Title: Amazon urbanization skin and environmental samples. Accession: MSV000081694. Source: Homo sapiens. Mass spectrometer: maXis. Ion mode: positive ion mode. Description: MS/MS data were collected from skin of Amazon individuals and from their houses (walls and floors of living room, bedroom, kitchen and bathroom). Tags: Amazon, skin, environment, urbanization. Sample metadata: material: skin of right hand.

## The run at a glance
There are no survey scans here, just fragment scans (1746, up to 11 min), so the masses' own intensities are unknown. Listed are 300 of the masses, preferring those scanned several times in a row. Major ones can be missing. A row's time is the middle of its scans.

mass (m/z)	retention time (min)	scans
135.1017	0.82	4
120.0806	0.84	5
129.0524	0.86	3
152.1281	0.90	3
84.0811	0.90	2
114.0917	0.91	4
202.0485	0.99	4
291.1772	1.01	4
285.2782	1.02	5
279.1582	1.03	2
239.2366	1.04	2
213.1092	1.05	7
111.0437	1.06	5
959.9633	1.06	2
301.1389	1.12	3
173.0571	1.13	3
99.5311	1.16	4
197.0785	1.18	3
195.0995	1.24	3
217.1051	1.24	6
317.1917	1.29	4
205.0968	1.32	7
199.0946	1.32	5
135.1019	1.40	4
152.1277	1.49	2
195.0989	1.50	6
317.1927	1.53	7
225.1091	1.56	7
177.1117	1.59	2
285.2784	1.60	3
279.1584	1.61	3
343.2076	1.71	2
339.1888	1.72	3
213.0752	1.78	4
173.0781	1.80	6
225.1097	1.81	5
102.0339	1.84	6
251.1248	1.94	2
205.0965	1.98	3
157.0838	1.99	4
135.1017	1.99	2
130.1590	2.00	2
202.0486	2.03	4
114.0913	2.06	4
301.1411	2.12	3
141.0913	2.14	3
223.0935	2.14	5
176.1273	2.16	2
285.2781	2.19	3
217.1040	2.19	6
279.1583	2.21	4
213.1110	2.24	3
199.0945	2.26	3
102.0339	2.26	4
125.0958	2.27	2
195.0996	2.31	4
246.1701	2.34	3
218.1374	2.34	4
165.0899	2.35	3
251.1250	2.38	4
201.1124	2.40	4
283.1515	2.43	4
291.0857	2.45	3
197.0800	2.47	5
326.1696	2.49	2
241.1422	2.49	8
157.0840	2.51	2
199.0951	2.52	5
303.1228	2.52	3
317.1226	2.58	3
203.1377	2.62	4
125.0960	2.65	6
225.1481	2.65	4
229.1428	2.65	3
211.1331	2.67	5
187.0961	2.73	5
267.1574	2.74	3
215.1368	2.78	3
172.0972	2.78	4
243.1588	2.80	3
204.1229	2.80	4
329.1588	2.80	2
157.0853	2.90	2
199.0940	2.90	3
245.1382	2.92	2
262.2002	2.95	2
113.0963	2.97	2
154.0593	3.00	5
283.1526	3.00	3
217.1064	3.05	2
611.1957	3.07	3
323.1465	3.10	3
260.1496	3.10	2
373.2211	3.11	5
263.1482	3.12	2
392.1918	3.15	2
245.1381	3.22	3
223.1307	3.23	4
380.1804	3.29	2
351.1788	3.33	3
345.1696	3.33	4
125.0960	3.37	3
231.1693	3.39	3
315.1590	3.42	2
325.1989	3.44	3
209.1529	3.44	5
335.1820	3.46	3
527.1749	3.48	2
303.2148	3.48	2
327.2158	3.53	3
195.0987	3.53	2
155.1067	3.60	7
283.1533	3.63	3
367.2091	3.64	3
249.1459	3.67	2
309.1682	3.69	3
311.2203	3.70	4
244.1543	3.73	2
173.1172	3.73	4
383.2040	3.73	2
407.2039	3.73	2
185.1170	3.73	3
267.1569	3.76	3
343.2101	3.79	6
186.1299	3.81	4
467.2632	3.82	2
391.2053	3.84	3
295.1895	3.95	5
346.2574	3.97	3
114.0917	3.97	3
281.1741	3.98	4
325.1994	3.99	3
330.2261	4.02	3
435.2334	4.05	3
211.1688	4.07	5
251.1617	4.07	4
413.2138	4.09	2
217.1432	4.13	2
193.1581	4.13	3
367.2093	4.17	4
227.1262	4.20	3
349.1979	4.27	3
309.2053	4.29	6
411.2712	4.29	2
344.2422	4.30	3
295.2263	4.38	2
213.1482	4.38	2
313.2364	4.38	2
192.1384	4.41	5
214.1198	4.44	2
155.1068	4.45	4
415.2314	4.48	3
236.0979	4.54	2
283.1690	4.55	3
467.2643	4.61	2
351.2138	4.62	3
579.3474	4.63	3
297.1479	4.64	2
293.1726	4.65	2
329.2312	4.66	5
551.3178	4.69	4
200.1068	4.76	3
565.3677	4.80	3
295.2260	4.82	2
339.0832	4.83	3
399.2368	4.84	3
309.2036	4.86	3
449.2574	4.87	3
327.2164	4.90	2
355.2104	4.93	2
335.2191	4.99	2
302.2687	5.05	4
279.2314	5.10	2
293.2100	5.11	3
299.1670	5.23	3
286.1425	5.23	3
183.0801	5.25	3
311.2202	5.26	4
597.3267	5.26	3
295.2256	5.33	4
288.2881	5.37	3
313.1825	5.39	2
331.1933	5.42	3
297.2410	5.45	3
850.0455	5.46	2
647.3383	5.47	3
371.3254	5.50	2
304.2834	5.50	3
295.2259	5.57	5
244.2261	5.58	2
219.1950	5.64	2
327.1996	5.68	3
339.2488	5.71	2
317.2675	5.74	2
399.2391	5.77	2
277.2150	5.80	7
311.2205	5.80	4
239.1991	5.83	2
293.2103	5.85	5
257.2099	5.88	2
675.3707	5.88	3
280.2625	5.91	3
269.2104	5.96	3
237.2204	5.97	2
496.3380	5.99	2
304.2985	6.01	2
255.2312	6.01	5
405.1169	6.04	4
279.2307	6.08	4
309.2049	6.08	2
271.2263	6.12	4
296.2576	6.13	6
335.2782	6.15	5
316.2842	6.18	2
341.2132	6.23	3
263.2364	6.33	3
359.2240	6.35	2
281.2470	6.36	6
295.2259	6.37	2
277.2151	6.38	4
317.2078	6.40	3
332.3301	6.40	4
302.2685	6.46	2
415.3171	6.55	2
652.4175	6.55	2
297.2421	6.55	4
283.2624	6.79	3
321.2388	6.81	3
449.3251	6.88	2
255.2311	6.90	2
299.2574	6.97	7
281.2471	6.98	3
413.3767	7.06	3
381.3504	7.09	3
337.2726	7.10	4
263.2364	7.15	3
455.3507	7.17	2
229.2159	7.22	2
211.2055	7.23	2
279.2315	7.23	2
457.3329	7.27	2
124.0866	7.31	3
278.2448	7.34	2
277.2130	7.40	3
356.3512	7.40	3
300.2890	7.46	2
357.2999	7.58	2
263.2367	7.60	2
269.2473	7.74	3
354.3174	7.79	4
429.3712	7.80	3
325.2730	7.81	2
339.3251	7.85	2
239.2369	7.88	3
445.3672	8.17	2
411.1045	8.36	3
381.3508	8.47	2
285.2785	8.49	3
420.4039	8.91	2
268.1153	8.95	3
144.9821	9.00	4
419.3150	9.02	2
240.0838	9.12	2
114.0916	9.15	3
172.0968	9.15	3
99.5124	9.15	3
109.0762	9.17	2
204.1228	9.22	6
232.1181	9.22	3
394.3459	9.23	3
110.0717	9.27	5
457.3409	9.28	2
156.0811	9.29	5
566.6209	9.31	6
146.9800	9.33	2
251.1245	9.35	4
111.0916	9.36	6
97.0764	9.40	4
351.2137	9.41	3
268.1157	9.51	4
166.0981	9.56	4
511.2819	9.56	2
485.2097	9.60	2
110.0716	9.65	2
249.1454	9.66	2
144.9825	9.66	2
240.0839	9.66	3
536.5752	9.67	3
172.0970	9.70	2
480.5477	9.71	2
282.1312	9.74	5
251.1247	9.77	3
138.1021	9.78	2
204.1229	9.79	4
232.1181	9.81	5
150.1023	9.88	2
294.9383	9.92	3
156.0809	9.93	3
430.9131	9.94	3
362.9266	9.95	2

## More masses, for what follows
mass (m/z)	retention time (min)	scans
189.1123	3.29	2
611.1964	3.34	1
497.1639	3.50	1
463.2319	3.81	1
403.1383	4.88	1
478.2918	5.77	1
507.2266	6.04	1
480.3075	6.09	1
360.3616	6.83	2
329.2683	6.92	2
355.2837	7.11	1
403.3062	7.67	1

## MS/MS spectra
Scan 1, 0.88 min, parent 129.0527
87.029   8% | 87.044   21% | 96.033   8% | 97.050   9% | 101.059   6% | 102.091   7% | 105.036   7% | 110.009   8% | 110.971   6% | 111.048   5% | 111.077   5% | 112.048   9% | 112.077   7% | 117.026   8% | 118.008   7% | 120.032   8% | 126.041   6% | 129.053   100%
[M+Na]+ of C4H10O3, probably Diethylene glycol, OCCOCCO.

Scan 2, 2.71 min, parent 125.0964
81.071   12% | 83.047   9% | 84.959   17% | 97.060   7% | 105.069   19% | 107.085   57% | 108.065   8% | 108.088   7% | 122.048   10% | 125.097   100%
Ion C8H13O+, likely [M+H]+ of C8H12O; structure open.

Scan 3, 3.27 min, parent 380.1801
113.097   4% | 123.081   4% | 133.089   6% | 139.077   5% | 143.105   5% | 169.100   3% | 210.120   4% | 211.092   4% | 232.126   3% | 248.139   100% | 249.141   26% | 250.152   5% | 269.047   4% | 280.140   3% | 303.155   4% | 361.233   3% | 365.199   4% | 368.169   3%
Tentatively CCCCCC(=O)Cc1cnc2ccn(C3OC(CO)C(O)C3O)c(=O)n12 (C18H25N3O6, [M+H]+). This scan alone may not settle the call.
Peak formulas, by exact mass: m/z 248.139 C13H18N3O2+
Candidates for C18H25N3O6 [M+H]+, with the chance of each: 0.56 CCCCCC(=O)Cc1cnc2ccn(C3OC(CO)C(O)C3O)c(=O)n12; 0.44 none of these

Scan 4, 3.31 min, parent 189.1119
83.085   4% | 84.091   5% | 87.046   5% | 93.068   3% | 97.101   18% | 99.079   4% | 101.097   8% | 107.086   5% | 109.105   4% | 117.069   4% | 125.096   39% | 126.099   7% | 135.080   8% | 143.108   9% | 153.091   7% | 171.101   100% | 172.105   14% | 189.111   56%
Putatively Azelaic acid (C9H16O4, [M+H]+): O=C(O)CCCCCCCC(=O)O In shorthand, FA 9:1;O2. No standard was run, so an isomer is possible.
Peak formulas, by exact mass: m/z 83.085 C6H11+; m/z 97.101 C7H13+ loss of C2H4O4; m/z 101.097 C6H13O+ loss of C3H4O3; m/z 107.086 C8H11+; m/z 117.069 C9H9+; m/z 125.096 C8H13O+ loss of CH2O2 + H2O; m/z 135.080 C9H11O+ loss of 3 H2O; m/z 153.091 C9H13O2+ loss of 2 H2O; m/z 171.101 C9H15O3+ loss of H2O; m/z 189.111 C9H17O4+ precursor

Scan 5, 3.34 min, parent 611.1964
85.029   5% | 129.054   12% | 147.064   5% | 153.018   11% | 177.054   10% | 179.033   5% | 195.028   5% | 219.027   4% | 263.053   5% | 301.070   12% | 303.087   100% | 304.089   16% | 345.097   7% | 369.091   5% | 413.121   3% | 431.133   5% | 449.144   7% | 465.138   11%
Level 3: C28H34O15 | [M+H]+ | Hesperidin or isomer | COc1ccc(C2CC(=O)c3c(O)cc(OC4OC(COC5OC(C)C(O)C(O)C5O)C(O)C(O)C4O)cc3O2)cc1O The spectrum does not separate it from Neohesperidin (COc1ccc(C2CC(=O)c3c(O)cc(OC4OC(CO)C(O)C(O)C4OC4OC(C)C(O)C(O)C4O)cc3O2)cc1O).
Peak formulas, by exact mass: m/z 85.029 C4H5O2+; m/z 129.054 C6H9O3+; m/z 147.064 C6H11O4+; m/z 153.018 C7H5O4+; m/z 177.054 C10H9O3+; m/z 179.033 C9H7O4+; m/z 195.028 C9H7O5+; m/z 263.053 C13H11O6+; m/z 303.087 C16H15O6+; m/z 345.097 C18H17O7+; m/z 413.121 C22H21O8+; m/z 431.133 C22H23O9+; m/z 449.144 C22H25O10+; m/z 465.138 C22H25O11+

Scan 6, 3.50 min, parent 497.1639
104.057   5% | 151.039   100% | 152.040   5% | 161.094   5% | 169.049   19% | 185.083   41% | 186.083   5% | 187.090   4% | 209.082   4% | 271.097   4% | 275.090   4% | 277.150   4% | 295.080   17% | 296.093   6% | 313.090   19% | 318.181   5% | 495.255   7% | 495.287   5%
[M+H]+ of C23H28O12; a weak lead is COc1cc(C(=O)OCC2OC(Oc3cc(OC)c(OC)c(OC)c3)C(O)C(O)C2O)ccc1O or something close to it.
Peak formulas, by exact mass: m/z 151.039 C8H7O3+; m/z 169.049 C8H9O4+; m/z 209.082 C11H13O4+; m/z 271.097 C16H15O4+; m/z 275.090 C15H15O5+; m/z 295.080 C14H15O7+; m/z 313.090 C14H17O8+
Candidates for C23H28O12 [M+H]+, with the chance of each: 0.44 COc1cc(C(=O)OCC2OC(Oc3cc(OC)c(OC)c(OC)c3)C(O)C(O)C2O)ccc1O; 0.56 none of these

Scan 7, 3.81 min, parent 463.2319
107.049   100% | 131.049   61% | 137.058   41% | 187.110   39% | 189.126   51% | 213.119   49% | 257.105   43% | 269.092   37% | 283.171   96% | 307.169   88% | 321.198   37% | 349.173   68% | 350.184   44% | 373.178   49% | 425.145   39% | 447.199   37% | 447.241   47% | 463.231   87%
[M+H]+ of C25H34O8; a weak lead is OCC1OC(OC(CCCCc2ccc(O)cc2)CCc2ccc(O)cc2)C(O)C(O)C1O or something close to it. Much of the strong signal is not assigned to this ion.

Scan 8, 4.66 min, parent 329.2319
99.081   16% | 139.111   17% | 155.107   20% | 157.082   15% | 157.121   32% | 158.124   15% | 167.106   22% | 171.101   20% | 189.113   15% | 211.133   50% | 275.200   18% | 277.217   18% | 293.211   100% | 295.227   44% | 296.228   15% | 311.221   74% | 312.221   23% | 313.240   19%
Ion C18H33O5+, likely [M+H]+ of C18H32O5; structure open.
Peak formulas, by exact mass: m/z 99.081 C6H11O+; m/z 139.111 C9H15O+; m/z 155.107 C9H15O2+; m/z 167.106 C10H15O2+; m/z 171.101 C9H15O3+; m/z 189.113 C9H17O4+; m/z 211.133 C12H19O3+; m/z 275.200 C18H27O2+ loss of 3 H2O; m/z 293.211 C18H29O3+ loss of 2 H2O; m/z 311.221 C18H31O4+ loss of H2O

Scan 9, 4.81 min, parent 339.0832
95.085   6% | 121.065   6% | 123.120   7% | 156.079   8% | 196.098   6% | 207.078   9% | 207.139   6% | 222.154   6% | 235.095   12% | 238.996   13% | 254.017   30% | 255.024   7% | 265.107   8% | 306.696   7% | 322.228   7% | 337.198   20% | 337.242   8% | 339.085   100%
Tentatively Byakangelicol, COc1c2ccoc2c(OCC2OC2(C)C)c2oc(=O)ccc12 (C17H16O6, [M+Na]+).

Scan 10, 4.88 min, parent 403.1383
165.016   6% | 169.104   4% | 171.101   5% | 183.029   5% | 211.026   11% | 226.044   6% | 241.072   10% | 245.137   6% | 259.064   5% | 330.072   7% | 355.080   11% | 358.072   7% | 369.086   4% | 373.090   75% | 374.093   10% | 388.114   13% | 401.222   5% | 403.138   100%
[M+H]+ of C21H22O8; a weak lead is Nobiletin, COc1ccc(-c2cc(=O)c3c(OC)c(OC)c(OC)c(OC)c3o2)cc1OC or something close to it.
Peak formulas, by exact mass: m/z 171.101 C9H15O3+; m/z 183.029 C8H7O5+; m/z 241.072 C11H13O6+; m/z 355.080 C19H15O7+; m/z 373.090 C19H17O8+ loss of C2H6; m/z 388.114 C20H20O8+•; m/z 403.138 C21H23O8+ precursor
Candidates for C21H22O8 [M+H]+, with the chance of each: 0.24 Nobiletin, COc1ccc(-c2cc(=O)c3c(OC)c(OC)c(OC)c(OC)c3o2)cc1OC; 0.11 COc1ccc(OC)c(-c2cc(=O)c3c(OC)c(OC)c(OC)c(OC)c3o2)c1; 0.65 none of these

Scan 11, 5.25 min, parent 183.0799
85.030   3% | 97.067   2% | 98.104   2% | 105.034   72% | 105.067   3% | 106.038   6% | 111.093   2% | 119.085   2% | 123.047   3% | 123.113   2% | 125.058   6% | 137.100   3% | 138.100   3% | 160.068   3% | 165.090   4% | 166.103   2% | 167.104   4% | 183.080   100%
Tentatively Benzophenone, O=C(c1ccccc1)c1ccccc1 (C13H10O, [M+H]+). This spectrum alone may not be enough to confirm it.
Peak formulas, by exact mass: m/z 105.034 C7H5O+ loss of C6H6; m/z 183.080 C13H11O+ precursor
Candidates for C13H10O [M+H]+, with the chance of each: 0.58 Benzophenone, O=C(c1ccccc1)c1ccccc1; 0.42 none of these

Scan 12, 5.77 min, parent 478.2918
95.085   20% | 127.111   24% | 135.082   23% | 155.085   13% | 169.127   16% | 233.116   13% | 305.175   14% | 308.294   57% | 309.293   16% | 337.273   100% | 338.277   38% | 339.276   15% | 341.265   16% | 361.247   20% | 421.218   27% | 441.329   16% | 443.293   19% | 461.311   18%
lysophosphatidylethanolamine; LPE 18:2; C23H44NO7P; [M+H]+. The chain is known only by its carbons and double bonds.
Peak formulas, by exact mass: m/z 95.085 C7H11+; m/z 127.111 C8H15O+; m/z 155.085 C12H11+; m/z 233.116 C14H17O3+; m/z 308.294 C20H38NO+; m/z 337.273 C21H37O3+

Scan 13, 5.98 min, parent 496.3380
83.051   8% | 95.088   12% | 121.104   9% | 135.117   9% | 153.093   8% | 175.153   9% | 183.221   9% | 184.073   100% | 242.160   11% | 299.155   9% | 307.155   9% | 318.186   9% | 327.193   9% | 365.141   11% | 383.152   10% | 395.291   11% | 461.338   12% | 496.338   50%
[M+H]+ of LPC 16:0, C24H50NO7P (rule-based lipid annotation).
Peak formulas, by exact mass: m/z 135.117 C10H15+; m/z 184.073 C5H15NO4P+; m/z 327.193 C14H32O6P+; m/z 395.291 C20H44O5P+; m/z 496.338 C24H51NO7P+ precursor

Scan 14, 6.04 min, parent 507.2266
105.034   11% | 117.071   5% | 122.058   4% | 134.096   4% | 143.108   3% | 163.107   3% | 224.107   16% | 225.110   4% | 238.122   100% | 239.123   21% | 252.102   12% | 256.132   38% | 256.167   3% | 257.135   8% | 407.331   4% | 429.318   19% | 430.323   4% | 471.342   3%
[M+H]+ of C32H30N2O4. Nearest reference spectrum Asperphenamate, c1cccc(CC(COC(=O)C(Cc2ccccc2)NC(=O)c2ccccc2)NC(=O)c2ccccc2)c1; the fit is partial, so an isomer is as likely.
Peak formulas, by exact mass: m/z 105.034 C7H5O+; m/z 117.071 C9H9+; m/z 134.096 C9H12N+; m/z 224.107 C15H14NO+; m/z 238.122 C16H16NO+; m/z 252.102 C16H14NO2+; m/z 256.132 C16H18NO2+

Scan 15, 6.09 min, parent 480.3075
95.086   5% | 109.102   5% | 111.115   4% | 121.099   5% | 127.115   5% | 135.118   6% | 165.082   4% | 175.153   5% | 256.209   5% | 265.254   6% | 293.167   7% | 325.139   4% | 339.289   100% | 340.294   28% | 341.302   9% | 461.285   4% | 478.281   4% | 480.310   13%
Level 3: LPE 18:1 | C23H46NO7P | [M+H]+.
Peak formulas, by exact mass: m/z 95.086 C7H11+; m/z 109.102 C8H13+; m/z 265.254 C18H33O+; m/z 339.289 C21H39O3+; m/z 480.310 C23H47NO7P+ precursor

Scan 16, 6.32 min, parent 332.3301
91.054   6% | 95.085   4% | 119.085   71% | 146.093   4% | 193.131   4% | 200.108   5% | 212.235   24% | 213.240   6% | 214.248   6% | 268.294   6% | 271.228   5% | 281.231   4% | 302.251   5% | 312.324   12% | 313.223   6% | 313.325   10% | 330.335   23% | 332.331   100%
Likely Benzyl-dimethyl-tetradecylammonium, CCCCCCCCCCCCCC[N+](C)(C)Cc1ccccc1 or a close isomer (C23H42N, [M]+). This scan alone may not settle the call.
Peak formulas, by exact mass: m/z 91.054 C7H7+; m/z 95.085 C7H11+; m/z 119.085 C9H11+; m/z 332.331 C23H42N+ precursor

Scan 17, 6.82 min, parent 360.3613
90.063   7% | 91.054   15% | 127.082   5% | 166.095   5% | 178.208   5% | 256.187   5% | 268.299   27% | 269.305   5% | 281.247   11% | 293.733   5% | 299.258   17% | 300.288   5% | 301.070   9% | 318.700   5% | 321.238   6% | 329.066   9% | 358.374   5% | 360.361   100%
[M]+ of C25H46N; a weak lead is Cetalkonium, CCCCCCCCCCCCCCCC[N+](C)(C)Cc1ccccc1 or something close to it.

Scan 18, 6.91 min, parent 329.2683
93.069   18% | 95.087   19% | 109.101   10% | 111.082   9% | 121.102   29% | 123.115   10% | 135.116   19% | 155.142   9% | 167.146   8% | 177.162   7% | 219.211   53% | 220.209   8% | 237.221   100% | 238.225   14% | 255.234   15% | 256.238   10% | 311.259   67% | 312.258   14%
Likely the lipid MG 16:1 (C19H36O4, [M+H]+).
Peak formulas, by exact mass: m/z 93.069 C7H9+; m/z 109.101 C8H13+; m/z 121.102 C9H13+; m/z 135.116 C10H15+; m/z 219.211 C16H27+; m/z 237.221 C16H29O+ loss of C3H8O3; m/z 311.259 C19H35O3+ loss of H2O

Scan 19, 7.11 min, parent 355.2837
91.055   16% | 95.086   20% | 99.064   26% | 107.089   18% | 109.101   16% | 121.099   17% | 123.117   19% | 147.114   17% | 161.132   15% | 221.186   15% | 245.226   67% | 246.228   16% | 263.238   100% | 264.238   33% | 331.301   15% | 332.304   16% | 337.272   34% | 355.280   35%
Likely the lipid MG 18:2 (C21H38O4, [M+H]+).
Peak formulas, by exact mass: m/z 91.055 C7H7+; m/z 95.086 C7H11+; m/z 109.101 C8H13+; m/z 123.117 C9H15+; m/z 161.132 C12H17+; m/z 245.226 C18H29+; m/z 263.238 C18H31O+ loss of C3H8O3; m/z 337.272 C21H37O3+ loss of H2O

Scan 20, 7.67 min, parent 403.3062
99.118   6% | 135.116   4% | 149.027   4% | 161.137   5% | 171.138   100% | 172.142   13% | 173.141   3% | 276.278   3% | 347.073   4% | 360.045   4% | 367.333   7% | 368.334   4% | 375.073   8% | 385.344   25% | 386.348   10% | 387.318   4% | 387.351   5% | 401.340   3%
[M+H]+ of C22H42O6; a weak lead is Triethylene glycol bis(2-ethylhexanoate), CCCCC(CC)C(=O)OCCOCCOCCOC(=O)C(CC)CCCC or something close to it.
Peak formulas, by exact mass: m/z 99.118 C7H15+; m/z 135.116 C10H15+; m/z 171.138 C10H19O2+
Candidates for C22H42O6 [M+H]+, with the chance of each: 0.19 Triethylene glycol bis(2-ethylhexanoate), CCCCC(CC)C(=O)OCCOCCOCCOC(=O)C(CC)CCCC; 0.81 none of these

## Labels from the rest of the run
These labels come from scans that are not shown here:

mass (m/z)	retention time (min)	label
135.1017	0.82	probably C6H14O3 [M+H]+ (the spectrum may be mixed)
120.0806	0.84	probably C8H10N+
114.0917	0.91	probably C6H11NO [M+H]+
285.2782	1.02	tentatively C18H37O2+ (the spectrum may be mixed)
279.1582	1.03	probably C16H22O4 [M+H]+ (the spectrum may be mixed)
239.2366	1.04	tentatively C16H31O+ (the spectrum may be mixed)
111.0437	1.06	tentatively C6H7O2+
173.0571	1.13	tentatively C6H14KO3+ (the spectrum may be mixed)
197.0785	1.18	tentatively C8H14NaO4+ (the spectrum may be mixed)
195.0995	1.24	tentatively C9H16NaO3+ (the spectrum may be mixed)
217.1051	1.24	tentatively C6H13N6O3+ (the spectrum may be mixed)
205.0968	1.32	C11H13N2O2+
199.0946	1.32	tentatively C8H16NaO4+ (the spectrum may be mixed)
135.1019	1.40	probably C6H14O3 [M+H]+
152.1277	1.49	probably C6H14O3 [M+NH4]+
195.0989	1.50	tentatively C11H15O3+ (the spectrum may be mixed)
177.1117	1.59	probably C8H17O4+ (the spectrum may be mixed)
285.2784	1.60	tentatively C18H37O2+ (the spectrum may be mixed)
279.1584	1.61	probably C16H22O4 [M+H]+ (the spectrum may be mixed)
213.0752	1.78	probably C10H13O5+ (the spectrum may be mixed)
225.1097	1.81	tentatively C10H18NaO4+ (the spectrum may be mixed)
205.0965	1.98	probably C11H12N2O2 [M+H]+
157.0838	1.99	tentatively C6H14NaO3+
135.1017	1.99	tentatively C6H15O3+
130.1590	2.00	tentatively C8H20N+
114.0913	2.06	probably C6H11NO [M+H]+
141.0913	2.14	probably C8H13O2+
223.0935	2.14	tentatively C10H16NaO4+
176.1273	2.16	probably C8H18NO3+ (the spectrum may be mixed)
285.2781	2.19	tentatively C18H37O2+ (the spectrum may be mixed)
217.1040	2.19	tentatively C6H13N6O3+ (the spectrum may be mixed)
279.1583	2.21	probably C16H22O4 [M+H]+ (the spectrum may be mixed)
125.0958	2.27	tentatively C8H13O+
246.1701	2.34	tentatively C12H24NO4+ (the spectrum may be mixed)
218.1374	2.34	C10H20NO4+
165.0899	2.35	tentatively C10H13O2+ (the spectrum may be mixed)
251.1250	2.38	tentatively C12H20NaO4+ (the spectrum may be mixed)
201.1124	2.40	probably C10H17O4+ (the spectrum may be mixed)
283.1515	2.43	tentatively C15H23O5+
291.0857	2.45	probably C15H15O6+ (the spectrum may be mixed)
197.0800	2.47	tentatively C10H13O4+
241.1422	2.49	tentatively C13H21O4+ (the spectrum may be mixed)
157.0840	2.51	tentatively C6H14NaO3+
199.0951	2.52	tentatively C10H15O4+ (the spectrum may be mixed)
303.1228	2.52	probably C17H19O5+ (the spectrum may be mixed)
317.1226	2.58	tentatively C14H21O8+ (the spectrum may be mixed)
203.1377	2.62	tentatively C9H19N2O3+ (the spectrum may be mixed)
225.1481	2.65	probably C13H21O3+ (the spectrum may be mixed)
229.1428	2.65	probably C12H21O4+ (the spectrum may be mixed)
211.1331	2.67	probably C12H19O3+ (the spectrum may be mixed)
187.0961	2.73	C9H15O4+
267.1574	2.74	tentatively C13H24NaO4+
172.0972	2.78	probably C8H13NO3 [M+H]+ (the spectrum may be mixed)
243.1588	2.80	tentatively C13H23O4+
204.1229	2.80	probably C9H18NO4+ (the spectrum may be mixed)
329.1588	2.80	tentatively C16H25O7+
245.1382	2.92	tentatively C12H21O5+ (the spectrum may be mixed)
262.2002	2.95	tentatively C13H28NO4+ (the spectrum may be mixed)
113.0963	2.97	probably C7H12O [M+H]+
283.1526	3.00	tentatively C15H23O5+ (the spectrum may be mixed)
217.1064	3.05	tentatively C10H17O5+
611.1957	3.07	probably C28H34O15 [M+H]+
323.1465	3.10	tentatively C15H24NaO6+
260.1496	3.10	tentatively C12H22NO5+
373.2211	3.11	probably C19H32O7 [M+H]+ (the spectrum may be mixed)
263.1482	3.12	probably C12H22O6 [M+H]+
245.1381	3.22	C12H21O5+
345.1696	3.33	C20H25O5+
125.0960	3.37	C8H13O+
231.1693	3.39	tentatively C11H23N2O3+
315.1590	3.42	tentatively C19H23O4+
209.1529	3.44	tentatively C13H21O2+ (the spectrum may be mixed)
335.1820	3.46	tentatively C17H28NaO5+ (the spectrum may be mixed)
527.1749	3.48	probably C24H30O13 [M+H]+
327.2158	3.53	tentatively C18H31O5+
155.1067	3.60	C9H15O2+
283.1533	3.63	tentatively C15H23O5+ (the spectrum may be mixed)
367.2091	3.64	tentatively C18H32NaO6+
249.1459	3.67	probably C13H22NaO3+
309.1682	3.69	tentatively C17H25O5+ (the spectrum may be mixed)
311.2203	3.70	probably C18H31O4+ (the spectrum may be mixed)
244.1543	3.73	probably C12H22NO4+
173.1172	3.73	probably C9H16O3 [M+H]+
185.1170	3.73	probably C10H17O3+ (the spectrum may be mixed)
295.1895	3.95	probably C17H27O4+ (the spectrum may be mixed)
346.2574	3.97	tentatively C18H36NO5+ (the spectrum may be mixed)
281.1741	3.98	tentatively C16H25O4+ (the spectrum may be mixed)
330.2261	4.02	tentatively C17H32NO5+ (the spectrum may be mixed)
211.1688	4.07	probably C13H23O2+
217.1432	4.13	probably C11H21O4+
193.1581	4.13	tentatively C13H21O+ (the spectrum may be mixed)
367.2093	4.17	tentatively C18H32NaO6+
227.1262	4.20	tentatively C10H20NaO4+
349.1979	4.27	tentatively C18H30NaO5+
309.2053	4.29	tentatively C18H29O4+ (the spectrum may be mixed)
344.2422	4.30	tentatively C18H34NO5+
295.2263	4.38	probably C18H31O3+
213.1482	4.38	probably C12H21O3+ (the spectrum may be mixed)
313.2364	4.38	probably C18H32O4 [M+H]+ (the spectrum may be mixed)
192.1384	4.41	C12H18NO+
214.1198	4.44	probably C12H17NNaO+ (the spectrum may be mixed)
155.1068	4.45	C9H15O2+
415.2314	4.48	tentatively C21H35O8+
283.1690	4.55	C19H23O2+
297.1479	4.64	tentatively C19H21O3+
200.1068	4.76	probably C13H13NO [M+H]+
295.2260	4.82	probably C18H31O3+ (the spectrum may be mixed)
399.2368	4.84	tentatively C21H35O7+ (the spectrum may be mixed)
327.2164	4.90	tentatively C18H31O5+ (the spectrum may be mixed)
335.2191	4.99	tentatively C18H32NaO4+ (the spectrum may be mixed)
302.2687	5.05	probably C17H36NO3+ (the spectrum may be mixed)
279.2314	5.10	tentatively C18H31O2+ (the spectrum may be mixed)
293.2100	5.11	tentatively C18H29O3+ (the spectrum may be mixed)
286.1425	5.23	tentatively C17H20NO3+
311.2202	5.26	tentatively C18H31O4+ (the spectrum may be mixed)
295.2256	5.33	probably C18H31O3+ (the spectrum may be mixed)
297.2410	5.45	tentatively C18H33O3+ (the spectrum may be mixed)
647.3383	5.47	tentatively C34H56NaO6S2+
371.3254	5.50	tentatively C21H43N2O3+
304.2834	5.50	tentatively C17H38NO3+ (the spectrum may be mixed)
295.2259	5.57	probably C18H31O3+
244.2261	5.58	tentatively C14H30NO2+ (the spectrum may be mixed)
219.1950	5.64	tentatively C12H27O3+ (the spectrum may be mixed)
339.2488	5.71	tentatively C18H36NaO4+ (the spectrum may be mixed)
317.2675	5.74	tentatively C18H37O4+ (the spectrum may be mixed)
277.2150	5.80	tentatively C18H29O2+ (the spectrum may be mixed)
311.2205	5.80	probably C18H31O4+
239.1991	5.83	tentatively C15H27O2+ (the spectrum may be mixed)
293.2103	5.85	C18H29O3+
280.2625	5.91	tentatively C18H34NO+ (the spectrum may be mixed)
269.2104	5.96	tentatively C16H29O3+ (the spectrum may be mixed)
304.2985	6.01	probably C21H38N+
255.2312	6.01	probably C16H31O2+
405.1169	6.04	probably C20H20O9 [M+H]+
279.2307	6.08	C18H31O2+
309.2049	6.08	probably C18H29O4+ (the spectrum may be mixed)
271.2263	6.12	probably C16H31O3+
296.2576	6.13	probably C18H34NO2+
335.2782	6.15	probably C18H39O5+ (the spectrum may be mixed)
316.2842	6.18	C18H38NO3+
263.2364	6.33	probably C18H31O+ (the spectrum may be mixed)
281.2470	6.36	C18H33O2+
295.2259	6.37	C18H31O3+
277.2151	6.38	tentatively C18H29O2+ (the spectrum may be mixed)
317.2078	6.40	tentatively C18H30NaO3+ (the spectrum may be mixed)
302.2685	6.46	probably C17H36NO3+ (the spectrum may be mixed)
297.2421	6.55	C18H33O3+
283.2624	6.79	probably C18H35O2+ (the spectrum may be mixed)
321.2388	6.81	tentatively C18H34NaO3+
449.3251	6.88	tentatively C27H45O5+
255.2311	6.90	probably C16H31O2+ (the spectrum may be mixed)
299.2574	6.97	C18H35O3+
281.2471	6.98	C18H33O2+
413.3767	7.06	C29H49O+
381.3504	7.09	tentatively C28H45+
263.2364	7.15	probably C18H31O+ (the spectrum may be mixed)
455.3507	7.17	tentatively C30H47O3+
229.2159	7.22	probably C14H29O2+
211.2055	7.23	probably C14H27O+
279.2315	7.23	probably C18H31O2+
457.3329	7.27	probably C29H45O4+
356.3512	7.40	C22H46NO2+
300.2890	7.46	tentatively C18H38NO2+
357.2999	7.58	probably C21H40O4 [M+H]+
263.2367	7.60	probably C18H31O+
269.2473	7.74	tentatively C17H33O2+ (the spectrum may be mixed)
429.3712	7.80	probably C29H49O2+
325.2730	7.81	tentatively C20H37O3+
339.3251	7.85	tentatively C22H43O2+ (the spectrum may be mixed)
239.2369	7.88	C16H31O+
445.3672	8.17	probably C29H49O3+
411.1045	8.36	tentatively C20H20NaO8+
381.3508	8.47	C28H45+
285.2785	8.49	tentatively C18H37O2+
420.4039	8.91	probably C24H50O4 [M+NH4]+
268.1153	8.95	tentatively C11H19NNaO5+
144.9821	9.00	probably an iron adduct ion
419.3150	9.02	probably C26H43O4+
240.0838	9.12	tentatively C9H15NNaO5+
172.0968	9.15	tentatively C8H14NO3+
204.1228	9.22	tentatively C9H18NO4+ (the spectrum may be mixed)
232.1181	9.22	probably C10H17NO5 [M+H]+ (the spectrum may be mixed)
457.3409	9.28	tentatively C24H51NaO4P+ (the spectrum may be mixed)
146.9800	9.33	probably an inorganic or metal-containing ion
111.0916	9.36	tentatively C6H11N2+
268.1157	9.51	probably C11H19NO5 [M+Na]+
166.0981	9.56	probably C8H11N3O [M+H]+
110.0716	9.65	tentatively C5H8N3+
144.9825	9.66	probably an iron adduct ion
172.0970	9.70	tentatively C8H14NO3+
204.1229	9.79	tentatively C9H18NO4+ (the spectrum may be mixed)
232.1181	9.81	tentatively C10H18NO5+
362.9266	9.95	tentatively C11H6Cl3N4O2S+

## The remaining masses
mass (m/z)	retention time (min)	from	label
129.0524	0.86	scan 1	likely Diethylene glycol, C4H10O3 [M+Na]+, usually a lab contaminant
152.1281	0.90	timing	probably [M+NH4]+ of the molecule that gives 135.1017 (C6H14O3)
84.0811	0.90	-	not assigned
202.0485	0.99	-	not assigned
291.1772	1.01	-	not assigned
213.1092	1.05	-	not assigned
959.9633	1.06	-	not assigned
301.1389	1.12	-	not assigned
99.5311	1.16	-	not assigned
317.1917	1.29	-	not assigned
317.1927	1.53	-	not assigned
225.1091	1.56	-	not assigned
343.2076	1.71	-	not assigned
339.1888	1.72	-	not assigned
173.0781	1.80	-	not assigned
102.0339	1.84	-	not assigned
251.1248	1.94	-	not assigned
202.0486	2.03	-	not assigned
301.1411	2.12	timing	probably [M+Na]+ of the molecule that gives 279.1583 (C16H22O4)
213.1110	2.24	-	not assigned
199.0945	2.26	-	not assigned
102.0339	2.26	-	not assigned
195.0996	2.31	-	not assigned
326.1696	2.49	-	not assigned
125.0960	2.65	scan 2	probably C8H12O [M+H]+
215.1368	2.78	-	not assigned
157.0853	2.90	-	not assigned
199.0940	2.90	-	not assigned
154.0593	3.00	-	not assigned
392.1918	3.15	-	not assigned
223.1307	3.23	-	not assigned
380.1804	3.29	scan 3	tentatively CCCCCC(=O)Cc1cnc2ccn(C3OC(CO)C(O)C3O)c(=O)n12, C18H25N3O6 [M+H]+
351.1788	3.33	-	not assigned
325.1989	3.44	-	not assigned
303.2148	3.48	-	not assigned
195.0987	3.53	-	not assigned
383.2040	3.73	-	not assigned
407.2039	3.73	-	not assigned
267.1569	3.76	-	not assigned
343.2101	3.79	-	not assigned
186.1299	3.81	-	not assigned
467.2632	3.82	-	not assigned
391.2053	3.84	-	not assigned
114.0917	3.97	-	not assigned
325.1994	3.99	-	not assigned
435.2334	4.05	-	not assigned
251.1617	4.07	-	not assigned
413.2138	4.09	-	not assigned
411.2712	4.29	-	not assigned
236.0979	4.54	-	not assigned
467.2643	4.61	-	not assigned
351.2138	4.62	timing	probably [M+Na]+ of the molecule that gives 329.2312 (C18H32O5)
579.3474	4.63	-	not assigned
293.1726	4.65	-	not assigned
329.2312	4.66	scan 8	probably C18H32O5 [M+H]+
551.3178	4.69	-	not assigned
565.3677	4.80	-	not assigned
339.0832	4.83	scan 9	tentatively Byakangelicol, C17H16O6 [M+Na]+
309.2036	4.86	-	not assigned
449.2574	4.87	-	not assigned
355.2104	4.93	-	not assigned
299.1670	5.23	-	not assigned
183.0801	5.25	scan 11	tentatively Benzophenone, C13H10O [M+H]+, usually a lab contaminant
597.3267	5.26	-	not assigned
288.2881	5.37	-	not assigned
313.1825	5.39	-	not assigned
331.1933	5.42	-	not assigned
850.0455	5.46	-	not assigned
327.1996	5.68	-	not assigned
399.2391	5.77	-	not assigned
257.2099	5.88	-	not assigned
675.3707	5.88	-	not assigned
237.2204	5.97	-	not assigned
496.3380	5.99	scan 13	LPC 16:0, C24H50NO7P [M+H]+
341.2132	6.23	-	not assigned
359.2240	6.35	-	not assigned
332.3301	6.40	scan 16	likely Benzyl-dimethyl-tetradecylammonium or an isomer, C23H42N [M]+, usually a lab contaminant
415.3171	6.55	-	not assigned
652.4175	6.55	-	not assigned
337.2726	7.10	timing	probably [M+H-H2O]+ of the molecule that gives 355.2837 (likely MG 18:2)
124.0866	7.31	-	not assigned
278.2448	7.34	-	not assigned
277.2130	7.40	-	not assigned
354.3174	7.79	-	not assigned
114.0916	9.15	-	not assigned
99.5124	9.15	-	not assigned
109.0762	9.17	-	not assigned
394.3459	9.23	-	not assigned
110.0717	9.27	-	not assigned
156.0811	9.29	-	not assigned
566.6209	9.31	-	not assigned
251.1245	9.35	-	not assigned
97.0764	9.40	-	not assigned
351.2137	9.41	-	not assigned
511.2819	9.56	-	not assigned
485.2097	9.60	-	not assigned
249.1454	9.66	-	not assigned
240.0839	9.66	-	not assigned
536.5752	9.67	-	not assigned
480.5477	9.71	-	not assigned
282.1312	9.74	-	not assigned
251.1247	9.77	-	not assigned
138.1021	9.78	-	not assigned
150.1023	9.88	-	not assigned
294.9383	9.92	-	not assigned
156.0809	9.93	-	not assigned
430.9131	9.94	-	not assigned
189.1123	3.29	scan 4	putatively Azelaic acid, C9H16O4 [M+H]+
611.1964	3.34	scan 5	tentatively Hesperidin or an isomer, C28H34O15 [M+H]+
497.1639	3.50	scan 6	tentatively COc1cc(C(=O)OCC2OC(Oc3cc(OC)c(OC)c(OC)c3)C(O)C(O)C2O)ccc1O or an isomer, C23H28O12 [M+H]+
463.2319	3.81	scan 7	tentatively OCC1OC(OC(CCCCc2ccc(O)cc2)CCc2ccc(O)cc2)C(O)C(O)C1O or an isomer, C25H34O8 [M+H]+ (the spectrum may be mixed)
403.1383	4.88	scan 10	tentatively Nobiletin or an isomer, C21H22O8 [M+H]+
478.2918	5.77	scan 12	LPE 18:2, C23H44NO7P [M+H]+
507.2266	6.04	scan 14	tentatively Asperphenamate or an isomer, C32H30N2O4 [M+H]+
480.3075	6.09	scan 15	LPE 18:1, C23H46NO7P [M+H]+
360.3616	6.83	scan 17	tentatively Cetalkonium or an isomer, C25H46N [M]+, usually a lab contaminant
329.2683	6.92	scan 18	likely MG 16:1, C19H36O4 [M+H]+
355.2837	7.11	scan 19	likely MG 18:2, C21H38O4 [M+H]+
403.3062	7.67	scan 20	tentatively Triethylene glycol bis(2-ethylhexanoate) or an isomer, C22H42O6 [M+H]+, usually a lab contaminant

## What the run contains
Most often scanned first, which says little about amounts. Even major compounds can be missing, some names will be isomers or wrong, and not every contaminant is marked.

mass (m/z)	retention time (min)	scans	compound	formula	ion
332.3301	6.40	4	likely Benzyl-dimethyl-tetradecylammonium or an isomer, usually a lab contaminant	C23H42N	[M]+
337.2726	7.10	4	likely MG 18:2	C21H38O4	probably [M+H-H2O]+
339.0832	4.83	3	tentatively Byakangelicol	C17H16O6	[M+Na]+
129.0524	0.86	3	likely Diethylene glycol, usually a lab contaminant	C4H10O3	[M+Na]+
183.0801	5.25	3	tentatively Benzophenone, usually a lab contaminant	C13H10O	[M+H]+
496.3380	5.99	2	LPC 16:0	C24H50NO7P	[M+H]+
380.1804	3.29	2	tentatively CCCCCC(=O)Cc1cnc2ccn(C3OC(CO)C(O)C3O)c(=O)n12	C18H25N3O6	[M+H]+
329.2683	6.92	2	likely MG 16:1	C19H36O4	[M+H]+
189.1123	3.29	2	putatively Azelaic acid	C9H16O4	[M+H]+
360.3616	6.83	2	tentatively Cetalkonium or an isomer, usually a lab contaminant	C25H46N	[M]+
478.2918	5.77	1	LPE 18:2	C23H44NO7P	[M+H]+
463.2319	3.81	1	tentatively OCC1OC(OC(CCCCc2ccc(O)cc2)CCc2ccc(O)cc2)C(O)C(O)C1O or an isomer (the spectrum may be mixed)	C25H34O8	[M+H]+
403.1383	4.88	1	tentatively Nobiletin or an isomer	C21H22O8	[M+H]+
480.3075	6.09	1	LPE 18:1	C23H46NO7P	[M+H]+
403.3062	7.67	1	tentatively Triethylene glycol bis(2-ethylhexanoate) or an isomer, usually a lab contaminant	C22H42O6	[M+H]+
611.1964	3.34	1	tentatively Hesperidin or an isomer	C28H34O15	[M+H]+
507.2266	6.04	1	tentatively Asperphenamate or an isomer	C32H30N2O4	[M+H]+
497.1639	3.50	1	tentatively COc1cc(C(=O)OCC2OC(Oc3cc(OC)c(OC)c(OC)c3)C(O)C(O)C2O)ccc1O or an isomer	C23H28O12	[M+H]+